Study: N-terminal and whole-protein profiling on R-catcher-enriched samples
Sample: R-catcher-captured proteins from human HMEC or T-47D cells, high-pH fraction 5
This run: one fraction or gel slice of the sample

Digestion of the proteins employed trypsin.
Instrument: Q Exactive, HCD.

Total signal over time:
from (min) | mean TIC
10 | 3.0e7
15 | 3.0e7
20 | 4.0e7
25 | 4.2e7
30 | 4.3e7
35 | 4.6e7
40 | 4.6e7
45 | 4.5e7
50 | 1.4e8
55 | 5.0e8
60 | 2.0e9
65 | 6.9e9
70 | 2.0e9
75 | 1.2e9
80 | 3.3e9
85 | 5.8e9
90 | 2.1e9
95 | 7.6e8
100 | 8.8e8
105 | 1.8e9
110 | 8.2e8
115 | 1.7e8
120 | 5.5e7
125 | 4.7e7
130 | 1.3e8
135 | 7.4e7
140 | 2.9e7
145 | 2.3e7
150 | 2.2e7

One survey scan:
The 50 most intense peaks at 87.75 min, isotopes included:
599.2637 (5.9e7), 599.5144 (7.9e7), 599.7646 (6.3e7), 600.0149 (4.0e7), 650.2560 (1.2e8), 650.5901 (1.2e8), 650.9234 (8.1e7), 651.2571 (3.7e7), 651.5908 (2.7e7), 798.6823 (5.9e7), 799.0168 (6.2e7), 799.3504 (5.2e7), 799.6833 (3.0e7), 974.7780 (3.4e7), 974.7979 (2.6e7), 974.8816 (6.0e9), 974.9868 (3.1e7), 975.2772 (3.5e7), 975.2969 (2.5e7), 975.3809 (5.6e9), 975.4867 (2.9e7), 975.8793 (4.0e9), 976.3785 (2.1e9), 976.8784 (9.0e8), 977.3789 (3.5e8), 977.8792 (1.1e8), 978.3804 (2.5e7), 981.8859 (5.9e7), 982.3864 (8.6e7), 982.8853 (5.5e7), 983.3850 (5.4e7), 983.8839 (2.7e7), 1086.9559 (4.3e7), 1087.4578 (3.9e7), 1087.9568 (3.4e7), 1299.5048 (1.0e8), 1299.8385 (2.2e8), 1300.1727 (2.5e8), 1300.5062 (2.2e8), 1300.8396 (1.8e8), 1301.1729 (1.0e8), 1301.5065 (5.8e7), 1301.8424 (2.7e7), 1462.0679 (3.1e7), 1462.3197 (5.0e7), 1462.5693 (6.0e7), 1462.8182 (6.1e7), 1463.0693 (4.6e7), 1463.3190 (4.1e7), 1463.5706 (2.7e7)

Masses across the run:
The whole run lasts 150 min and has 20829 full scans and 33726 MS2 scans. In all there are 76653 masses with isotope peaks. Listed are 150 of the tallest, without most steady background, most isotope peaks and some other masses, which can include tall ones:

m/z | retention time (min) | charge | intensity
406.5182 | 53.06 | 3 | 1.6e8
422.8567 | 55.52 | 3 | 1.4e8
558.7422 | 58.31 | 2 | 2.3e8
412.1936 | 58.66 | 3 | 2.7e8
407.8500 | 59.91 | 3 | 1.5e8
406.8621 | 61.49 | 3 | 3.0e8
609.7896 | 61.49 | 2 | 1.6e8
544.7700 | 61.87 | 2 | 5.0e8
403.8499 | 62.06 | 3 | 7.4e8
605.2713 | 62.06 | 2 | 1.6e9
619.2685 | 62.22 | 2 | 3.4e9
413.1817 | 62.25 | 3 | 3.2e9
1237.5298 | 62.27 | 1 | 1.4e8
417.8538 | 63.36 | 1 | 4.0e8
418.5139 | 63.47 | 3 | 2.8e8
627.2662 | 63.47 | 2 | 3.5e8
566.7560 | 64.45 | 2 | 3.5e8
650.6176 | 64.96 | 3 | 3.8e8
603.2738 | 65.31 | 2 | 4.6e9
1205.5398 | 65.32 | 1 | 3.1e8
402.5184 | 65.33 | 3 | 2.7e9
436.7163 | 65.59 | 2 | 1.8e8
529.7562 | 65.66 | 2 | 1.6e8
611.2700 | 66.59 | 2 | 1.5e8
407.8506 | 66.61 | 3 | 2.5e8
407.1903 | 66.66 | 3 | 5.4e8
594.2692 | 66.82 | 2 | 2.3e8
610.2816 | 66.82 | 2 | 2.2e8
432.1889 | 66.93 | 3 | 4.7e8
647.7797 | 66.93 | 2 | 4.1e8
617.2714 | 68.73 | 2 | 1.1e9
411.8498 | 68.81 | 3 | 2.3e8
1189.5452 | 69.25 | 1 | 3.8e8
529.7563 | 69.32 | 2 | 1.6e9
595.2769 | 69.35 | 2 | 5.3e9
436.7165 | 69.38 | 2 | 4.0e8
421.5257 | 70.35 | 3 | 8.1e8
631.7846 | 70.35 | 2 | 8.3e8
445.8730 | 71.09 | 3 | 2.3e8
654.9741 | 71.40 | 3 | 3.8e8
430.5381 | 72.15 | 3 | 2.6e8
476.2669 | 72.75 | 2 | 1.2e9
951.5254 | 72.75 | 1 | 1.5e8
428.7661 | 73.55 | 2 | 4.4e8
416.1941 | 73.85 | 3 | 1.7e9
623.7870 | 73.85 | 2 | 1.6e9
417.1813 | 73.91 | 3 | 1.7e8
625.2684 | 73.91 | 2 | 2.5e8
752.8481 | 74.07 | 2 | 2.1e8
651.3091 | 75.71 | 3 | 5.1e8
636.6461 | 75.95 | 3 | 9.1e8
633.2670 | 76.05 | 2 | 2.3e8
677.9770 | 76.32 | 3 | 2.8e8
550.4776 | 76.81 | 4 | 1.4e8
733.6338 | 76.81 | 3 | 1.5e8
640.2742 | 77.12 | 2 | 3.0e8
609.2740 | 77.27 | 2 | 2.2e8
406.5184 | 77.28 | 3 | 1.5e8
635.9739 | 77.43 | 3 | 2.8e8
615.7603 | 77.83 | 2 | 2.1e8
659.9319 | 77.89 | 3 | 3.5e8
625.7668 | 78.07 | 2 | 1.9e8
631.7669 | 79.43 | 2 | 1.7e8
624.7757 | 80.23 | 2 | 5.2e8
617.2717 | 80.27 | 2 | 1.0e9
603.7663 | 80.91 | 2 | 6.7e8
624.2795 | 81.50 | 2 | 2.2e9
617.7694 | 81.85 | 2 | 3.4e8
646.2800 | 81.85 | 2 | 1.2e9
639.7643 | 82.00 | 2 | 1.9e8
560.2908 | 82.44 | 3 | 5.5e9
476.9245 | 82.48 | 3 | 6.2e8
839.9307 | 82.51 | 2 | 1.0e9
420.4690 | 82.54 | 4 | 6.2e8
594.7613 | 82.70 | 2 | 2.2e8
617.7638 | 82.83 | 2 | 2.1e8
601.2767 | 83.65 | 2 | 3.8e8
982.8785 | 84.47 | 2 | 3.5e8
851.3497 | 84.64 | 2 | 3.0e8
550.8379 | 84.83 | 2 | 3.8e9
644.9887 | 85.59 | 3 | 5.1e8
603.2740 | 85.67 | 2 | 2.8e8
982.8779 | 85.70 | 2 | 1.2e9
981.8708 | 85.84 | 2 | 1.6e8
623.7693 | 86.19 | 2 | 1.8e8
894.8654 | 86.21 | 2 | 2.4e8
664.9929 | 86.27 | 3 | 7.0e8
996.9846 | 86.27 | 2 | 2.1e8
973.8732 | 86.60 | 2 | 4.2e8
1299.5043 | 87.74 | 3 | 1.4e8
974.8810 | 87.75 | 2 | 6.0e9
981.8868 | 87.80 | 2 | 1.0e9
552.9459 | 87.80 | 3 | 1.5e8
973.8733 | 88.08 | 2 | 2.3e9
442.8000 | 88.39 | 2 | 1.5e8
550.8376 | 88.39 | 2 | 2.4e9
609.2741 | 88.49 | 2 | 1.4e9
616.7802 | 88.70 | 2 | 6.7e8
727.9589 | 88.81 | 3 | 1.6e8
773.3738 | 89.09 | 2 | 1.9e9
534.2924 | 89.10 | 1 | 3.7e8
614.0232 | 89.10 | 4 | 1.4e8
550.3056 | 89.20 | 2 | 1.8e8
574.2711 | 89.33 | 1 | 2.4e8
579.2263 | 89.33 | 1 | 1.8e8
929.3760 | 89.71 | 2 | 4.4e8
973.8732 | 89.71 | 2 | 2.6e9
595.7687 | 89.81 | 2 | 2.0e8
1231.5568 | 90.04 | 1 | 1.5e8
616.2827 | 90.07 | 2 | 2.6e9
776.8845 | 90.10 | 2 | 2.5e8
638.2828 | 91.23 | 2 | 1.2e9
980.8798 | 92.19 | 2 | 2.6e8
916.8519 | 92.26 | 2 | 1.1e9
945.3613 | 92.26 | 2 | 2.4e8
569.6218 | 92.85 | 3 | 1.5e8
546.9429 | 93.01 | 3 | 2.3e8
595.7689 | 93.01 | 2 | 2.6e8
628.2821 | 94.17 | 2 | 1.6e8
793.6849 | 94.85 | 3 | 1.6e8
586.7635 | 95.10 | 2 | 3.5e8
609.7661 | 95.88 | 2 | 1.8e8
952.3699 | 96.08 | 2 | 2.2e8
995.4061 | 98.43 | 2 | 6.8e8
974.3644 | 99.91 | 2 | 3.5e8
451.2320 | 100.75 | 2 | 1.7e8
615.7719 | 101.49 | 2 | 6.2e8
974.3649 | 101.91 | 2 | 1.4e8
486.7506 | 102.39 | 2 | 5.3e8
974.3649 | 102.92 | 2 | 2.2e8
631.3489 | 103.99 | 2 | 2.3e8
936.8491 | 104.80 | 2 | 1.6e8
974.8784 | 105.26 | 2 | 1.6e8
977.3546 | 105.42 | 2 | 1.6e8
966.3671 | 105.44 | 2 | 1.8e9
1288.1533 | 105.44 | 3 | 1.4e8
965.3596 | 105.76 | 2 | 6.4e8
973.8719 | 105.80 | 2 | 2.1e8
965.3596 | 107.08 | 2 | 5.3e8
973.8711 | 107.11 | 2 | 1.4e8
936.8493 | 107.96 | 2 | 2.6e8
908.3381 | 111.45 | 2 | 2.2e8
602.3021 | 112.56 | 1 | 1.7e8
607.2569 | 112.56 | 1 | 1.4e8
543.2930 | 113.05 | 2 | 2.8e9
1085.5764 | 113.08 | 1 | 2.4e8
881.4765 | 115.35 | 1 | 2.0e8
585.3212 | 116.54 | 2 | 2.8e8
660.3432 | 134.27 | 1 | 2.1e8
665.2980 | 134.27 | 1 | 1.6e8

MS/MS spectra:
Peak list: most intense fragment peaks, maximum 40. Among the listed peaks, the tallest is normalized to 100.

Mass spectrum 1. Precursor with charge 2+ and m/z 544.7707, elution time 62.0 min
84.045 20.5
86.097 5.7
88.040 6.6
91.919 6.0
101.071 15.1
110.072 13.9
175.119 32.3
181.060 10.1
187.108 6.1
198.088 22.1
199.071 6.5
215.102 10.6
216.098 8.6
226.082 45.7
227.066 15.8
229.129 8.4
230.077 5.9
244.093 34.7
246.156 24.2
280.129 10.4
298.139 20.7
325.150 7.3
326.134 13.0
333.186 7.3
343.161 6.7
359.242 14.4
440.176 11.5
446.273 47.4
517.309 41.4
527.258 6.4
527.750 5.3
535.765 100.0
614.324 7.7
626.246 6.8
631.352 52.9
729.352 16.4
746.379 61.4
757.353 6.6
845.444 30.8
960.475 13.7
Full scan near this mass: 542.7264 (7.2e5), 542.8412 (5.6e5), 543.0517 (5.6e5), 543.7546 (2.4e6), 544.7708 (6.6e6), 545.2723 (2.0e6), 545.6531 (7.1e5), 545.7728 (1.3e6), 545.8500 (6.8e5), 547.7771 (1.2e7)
Peaks accounted for: 175.119 (y1 +R); 246.156 (y2 +A); 359.242 (y3 +L); 446.273 (y4 +S); 517.309 (y5 +A); 631.352 (y6 +N); 746.379 (y7 +D); 845.444 (y8 +V); 960.475 (y9 +D); 244.093 (b2 +QD); 343.161 (b3 +V); 229.129 (y2-NH3); 614.324 (y6-NH3); 729.352 (y7-NH3); 226.082 (b2-H2O); 227.066 (b2-NH3); 325.150 (b3-H2O); 326.134 (b3-NH3); 440.176 (b4-H2O); 626.246 (b6-NH3); 101.071 (a1); 216.098 (a2); 535.765 (precursor-H2O++); 187.108 (internal DV-CO); 215.102 (internal DV); 230.077 (internal DN); 84.045 (imm. Q-NH3); 86.097 (imm. L/I); 88.040 (imm. D)
Leading candidate: QDVDNASLAR (confidence 99%)
From: Vimentin (VIM, P08670)

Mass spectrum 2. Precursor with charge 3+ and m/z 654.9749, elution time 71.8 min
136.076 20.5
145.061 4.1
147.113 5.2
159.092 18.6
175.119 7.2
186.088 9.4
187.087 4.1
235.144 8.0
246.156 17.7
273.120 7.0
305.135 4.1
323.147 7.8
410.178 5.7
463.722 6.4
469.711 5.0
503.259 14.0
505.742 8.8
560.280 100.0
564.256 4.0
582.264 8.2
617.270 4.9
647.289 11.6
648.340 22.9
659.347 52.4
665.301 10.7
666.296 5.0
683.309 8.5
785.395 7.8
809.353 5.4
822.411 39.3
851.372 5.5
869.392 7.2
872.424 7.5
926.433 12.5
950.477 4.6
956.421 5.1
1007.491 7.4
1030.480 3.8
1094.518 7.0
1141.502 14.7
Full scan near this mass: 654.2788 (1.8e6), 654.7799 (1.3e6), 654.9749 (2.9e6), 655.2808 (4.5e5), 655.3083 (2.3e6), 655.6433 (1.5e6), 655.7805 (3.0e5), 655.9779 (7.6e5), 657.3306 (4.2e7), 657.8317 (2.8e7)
Peaks accounted for: 175.119 (y1 +R); 246.156 (y2 +A); 503.259 (y5 +GAE); 560.280 (y6 +G); 659.347 (y7 +V); 822.411 (y8 +Y); 950.477 (y9 +Q); 1007.491 (y10 +G); 1094.518 (y11 +S); 186.088 (b2 +NA); 323.147 (b3 +H); 410.178 (b4 +S); 582.264 (b6 +AT); 683.309 (b7 +T); 869.392 (b8 +W); 956.421 (b9 +S); 1141.502 (b11 +GQ); 305.135 (b3-H2O); 564.256 (b6-H2O); 665.301 (b7-H2O); 851.372 (b8-H2O); 469.711 (b9-H2O++); 145.061 (internal SG); 273.120 (internal SGQ); 136.076 (imm. Y); 159.092 (imm. W)
Leading candidate: NAHSATTWSGQYVGGAEAR (confidence 99%)
From: Streptavidin (P22629, Streptomyces avidinii), a common contaminant

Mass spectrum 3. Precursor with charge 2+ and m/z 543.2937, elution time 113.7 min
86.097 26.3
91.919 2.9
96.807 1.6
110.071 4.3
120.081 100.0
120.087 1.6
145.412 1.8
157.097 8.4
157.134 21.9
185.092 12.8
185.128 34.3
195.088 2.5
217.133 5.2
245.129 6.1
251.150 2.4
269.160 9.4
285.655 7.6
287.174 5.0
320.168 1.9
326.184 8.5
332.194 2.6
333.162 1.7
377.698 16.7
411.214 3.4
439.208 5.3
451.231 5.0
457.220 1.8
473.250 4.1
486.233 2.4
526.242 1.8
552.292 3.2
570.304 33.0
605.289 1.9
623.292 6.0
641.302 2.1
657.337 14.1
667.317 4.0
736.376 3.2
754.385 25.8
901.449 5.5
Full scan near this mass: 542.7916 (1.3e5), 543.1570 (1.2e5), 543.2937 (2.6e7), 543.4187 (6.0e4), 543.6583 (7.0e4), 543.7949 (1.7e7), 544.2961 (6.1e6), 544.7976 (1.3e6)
Peaks accounted for: 269.160 (y2 +HL); 326.184 (y3 +G); 473.250 (y4 +F); 570.304 (y5 +P); 285.655 (y5++); 657.337 (y6 +S); 754.385 (y7 +P); 377.698 (y7++); 901.449 (y8 +F); 451.231 (y8++); 185.128 (b2 +LA); 332.194 (b3 +F); 251.150 (y2-H2O); 320.168 (y6-H2O++); 736.376 (y7-H2O); 157.134 (a2); 157.097 (internal PS-CO); 185.092 (internal PS); 195.088 (internal GH); 217.133 (internal FP-CO); 245.129 (internal FP); 439.208 (internal PFGH); 486.233 (internal PSPFG); 623.292 (internal PSPFGH); 86.097 (imm. L/I); 110.071 (imm. H); 120.081 (imm. F)
Leading candidate: LAFPSPFGHL (confidence 99%)
From: Sequestosome-1 (SQSTM1, Q13501)

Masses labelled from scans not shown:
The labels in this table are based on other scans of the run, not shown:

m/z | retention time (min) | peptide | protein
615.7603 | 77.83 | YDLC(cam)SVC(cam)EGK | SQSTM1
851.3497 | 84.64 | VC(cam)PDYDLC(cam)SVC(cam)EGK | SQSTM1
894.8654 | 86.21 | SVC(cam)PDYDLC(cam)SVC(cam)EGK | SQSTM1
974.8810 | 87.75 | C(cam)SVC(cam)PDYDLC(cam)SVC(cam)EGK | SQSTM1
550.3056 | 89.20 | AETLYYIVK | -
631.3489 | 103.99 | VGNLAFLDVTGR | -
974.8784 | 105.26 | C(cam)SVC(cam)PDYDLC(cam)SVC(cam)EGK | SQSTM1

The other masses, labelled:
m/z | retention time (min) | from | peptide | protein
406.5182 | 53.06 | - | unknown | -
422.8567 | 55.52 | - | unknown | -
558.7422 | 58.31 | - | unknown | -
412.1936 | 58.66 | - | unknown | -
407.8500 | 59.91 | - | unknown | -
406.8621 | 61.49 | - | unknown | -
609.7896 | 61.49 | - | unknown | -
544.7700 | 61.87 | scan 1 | QDVDNASLAR | VIM
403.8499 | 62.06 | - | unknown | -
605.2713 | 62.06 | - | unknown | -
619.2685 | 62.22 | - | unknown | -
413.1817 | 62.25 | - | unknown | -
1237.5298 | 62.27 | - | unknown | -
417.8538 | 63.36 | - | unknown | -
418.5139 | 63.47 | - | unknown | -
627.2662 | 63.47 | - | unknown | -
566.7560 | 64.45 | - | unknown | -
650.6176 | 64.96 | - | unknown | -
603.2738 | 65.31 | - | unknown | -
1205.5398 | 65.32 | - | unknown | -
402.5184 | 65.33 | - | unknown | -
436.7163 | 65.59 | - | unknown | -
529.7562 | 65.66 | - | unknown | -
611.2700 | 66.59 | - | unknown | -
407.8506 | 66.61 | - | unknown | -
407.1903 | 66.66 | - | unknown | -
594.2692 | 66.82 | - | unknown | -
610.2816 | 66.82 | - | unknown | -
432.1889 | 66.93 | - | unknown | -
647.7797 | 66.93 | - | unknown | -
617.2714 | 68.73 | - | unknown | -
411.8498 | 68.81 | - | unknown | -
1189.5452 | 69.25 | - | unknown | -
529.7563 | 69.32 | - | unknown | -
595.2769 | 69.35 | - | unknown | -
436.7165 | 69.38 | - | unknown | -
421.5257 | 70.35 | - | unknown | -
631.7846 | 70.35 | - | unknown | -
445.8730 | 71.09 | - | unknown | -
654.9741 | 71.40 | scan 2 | NAHSATTWSGQYVGGAEAR | Streptavidin (P22629) of Streptomyces avidinii, a contaminant
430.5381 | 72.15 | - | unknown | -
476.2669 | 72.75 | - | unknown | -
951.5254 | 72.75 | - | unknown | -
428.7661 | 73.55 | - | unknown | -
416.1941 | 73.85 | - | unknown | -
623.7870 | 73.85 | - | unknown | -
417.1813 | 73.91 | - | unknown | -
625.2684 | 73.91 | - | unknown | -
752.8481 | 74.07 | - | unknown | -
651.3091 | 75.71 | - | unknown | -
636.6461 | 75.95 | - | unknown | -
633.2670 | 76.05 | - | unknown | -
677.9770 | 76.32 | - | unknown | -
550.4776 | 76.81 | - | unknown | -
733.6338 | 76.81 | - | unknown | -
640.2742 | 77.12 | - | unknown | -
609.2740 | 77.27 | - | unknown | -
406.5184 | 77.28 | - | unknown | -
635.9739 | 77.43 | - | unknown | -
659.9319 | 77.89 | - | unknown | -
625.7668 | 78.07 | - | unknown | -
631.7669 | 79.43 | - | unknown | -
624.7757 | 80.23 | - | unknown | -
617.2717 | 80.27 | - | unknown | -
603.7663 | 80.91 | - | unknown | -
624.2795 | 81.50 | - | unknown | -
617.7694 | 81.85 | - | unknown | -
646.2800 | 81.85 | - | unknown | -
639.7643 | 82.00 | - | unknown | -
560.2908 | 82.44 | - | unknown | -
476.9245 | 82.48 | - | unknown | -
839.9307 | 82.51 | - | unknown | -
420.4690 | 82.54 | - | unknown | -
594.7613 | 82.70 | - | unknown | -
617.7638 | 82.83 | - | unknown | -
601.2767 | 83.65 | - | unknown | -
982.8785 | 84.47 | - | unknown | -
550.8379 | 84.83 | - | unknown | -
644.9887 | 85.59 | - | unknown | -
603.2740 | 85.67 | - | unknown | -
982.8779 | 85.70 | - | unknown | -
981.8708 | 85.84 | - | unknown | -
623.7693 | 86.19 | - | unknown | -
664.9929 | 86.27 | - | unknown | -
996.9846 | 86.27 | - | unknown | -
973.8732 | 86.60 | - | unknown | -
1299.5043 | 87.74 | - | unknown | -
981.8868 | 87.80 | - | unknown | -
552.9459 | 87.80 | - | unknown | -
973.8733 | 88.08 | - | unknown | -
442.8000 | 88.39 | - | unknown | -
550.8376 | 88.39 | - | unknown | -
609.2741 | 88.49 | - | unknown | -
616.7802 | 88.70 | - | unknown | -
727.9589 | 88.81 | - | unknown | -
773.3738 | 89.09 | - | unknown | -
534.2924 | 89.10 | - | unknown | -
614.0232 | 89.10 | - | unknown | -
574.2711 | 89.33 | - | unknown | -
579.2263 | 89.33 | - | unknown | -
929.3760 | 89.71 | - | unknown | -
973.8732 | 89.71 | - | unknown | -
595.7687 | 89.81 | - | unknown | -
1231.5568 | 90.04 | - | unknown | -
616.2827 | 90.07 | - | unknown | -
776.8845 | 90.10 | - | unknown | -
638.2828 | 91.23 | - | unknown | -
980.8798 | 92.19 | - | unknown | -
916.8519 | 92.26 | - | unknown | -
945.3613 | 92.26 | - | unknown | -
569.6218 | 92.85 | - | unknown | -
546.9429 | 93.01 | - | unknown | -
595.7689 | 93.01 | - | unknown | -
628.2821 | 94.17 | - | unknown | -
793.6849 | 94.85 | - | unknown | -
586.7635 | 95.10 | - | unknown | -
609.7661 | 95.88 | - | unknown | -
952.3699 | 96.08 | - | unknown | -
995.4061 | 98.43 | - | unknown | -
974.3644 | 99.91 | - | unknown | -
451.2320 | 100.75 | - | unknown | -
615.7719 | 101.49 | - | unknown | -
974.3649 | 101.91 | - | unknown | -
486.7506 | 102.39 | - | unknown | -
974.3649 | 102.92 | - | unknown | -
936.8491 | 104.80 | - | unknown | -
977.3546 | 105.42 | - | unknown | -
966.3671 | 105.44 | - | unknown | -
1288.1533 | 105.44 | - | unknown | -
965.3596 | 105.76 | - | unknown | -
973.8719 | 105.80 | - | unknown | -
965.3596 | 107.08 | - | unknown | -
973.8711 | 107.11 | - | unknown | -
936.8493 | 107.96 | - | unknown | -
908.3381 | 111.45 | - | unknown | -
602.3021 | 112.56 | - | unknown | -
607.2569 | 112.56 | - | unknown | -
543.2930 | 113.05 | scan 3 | LAFPSPFGHL | SQSTM1
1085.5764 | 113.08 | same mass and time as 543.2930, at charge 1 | LAFPSPFGHL | SQSTM1
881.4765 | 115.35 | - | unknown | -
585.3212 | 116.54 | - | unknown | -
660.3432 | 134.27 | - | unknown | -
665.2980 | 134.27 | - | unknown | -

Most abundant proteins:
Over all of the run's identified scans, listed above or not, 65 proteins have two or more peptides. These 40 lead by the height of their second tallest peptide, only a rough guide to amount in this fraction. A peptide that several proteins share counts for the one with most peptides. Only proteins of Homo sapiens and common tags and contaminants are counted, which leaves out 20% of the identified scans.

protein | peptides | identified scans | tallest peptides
Sequestosome-1 (SQSTM1, Q13501) | 18 | 213 | 6.0e9 2.8e9 3.0e8
Streptavidin (P22629, Streptomyces avidinii), a common contaminant | 5 | 18 | 3.8e8 7.2e7 7.2e6
Vimentin (VIM, P08670) | 9 | 13 | 5.0e8 5.4e7 9.2e6
Endoplasmic reticulum chaperone BiP (HSPA5, P11021) | 6 | 7 | 4.9e7 4.8e7 3.2e7
Keratin, type II cytoskeletal 1 (KRT1, P04264), a common contaminant | 7 | 9 | 4.4e7 3.1e7 1.7e7
Stress-70 protein, mitochondrial (HSPA9, P38646) | 3 | 4 | 4.2e7 1.6e7 1.1e6
Trypsin (P00761, Sus scrofa), a common contaminant | 2 | 2 | 7.7e6 6.7e6
Cathepsin B (CTSB, P07858) | 4 | 5 | 9.4e6 5.9e6 2.1e6
Keratin, type II cytoskeletal 2 epidermal (KRT2, P35908), a common contaminant | 2 | 2 | 2.4e7 5.2e6
Isocitrate dehydrogenase [NAD] subunit alpha, mitochondrial (IDH3A, P50213) | 2 | 2 | 2.4e7 5.1e6
Proteasome subunit beta type-1 (PSMB1, P20618) | 2 | 2 | 5.1e6 5.0e6
Keratin, type II cytoskeletal 5 (KRT5, P13647), a common contaminant | 4 | 4 | 1.0e7 4.8e6 2.6e6
Heat shock 70 kDa protein 1A (HSPA1A, P0DMV8) | 9 | 10 | 2.4e9 4.7e6 4.5e6
Laminin subunit gamma-2 (LAMC2, Q13753) | 5 | 5 | 7.2e6 4.4e6 1.5e6
Heterogeneous nuclear ribonucleoprotein M (HNRNPM, P52272) | 3 | 4 | 9.6e6 4.1e6 3.1e6
Glutamate dehydrogenase 1, mitochondrial (GLUD1, P00367) | 7 | 12 | 4.2e6 4.0e6 4.0e6
Palmitoyl-protein thioesterase ABHD10, mitochondrial (ABHD10, Q9NUJ1) | 3 | 3 | 3.0e7 3.2e6 2.0e5
Propionyl-CoA carboxylase alpha chain, mitochondrial (PCCA, P05165) | 2 | 2 | 3.6e6 3.2e6
Ferritin heavy chain (FTH1, P02794) | 2 | 2 | 4.2e6 3.0e6
Short/branched chain specific acyl-CoA dehydrogenase, mitochondrial (ACADSB, P45954) | 2 | 5 | 1.4e7 2.8e6
Prelamin-A/C (LMNA, P02545) | 4 | 4 | 4.0e6 2.7e6 1.1e6
Heat shock cognate 71 kDa protein (HSPA8, P11142) | 4 | 4 | 2.9e6 2.3e6 1.6e6
Neuroblast differentiation-associated protein AHNAK (AHNAK, Q09666) | 3 | 3 | 2.2e6 2.2e6 1.2e6
Pyruvate carboxylase, mitochondrial (PC, P11498) | 3 | 6 | 5.0e6 1.9e6 5.5e5
Large ribosomal subunit protein mL37 (MRPL37, Q9BZE1) | 3 | 3 | 4.0e6 1.7e6 7.6e5
Laminin subunit beta-3 (LAMB3, Q13751) | 2 | 2 | 3.2e6 1.7e6
Glyceraldehyde-3-phosphate dehydrogenase (GAPDH, P04406) | 5 | 5 | 3.4e6 1.4e6 8.1e5
Acyl-coenzyme A thioesterase 9, mitochondrial (ACOT9, Q9Y305) | 3 | 4 | 1.5e6 1.4e6 8.5e5
Pyruvate kinase PKM (PKM, P14618) | 3 | 3 | 3.2e6 1.4e6 3.9e5
Actin, cytoplasmic 1 (ACTB, P60709) | 5 | 5 | 2.2e7 1.3e6 9.6e5
Methylcrotonoyl-CoA carboxylase beta chain, mitochondrial (MCCC2, Q9HCC0) | 3 | 4 | 1.1e7 1.3e6 7.8e5
Elongation factor 1-alpha 1 (EEF1A1, P68104) (or a close relative) | 3 | 3 | 3.2e6 1.2e6 2.3e5
Filamin-B (FLNB, O75369) | 3 | 3 | 2.8e6 1.2e6 4.9e5
RCC1-like G exchanging factor-like protein (RCC1L, Q96I51) | 2 | 2 | 3.1e6 1.2e6
Keratin, type I cytoskeletal 9 (KRT9, P35527), a common contaminant | 2 | 3 | 3.2e7 1.1e6
Peptidyl-prolyl cis-trans isomerase FKBP10 (FKBP10, Q96AY3) | 2 | 2 | 2.2e6 1.1e6
Lon protease homolog, mitochondrial (LONP1, P36776) | 2 | 5 | 2.8e6 9.8e5
RNA-binding motif protein, X chromosome (RBMX, P38159) (or a close relative) | 2 | 2 | 2.5e6 9.5e5
ELAV-like protein 1 (ELAVL1, Q15717) | 2 | 2 | 9.8e5 9.1e5
Y-box-binding protein 1 (YBX1, P67809) | 2 | 2 | 1.5e6 8.9e5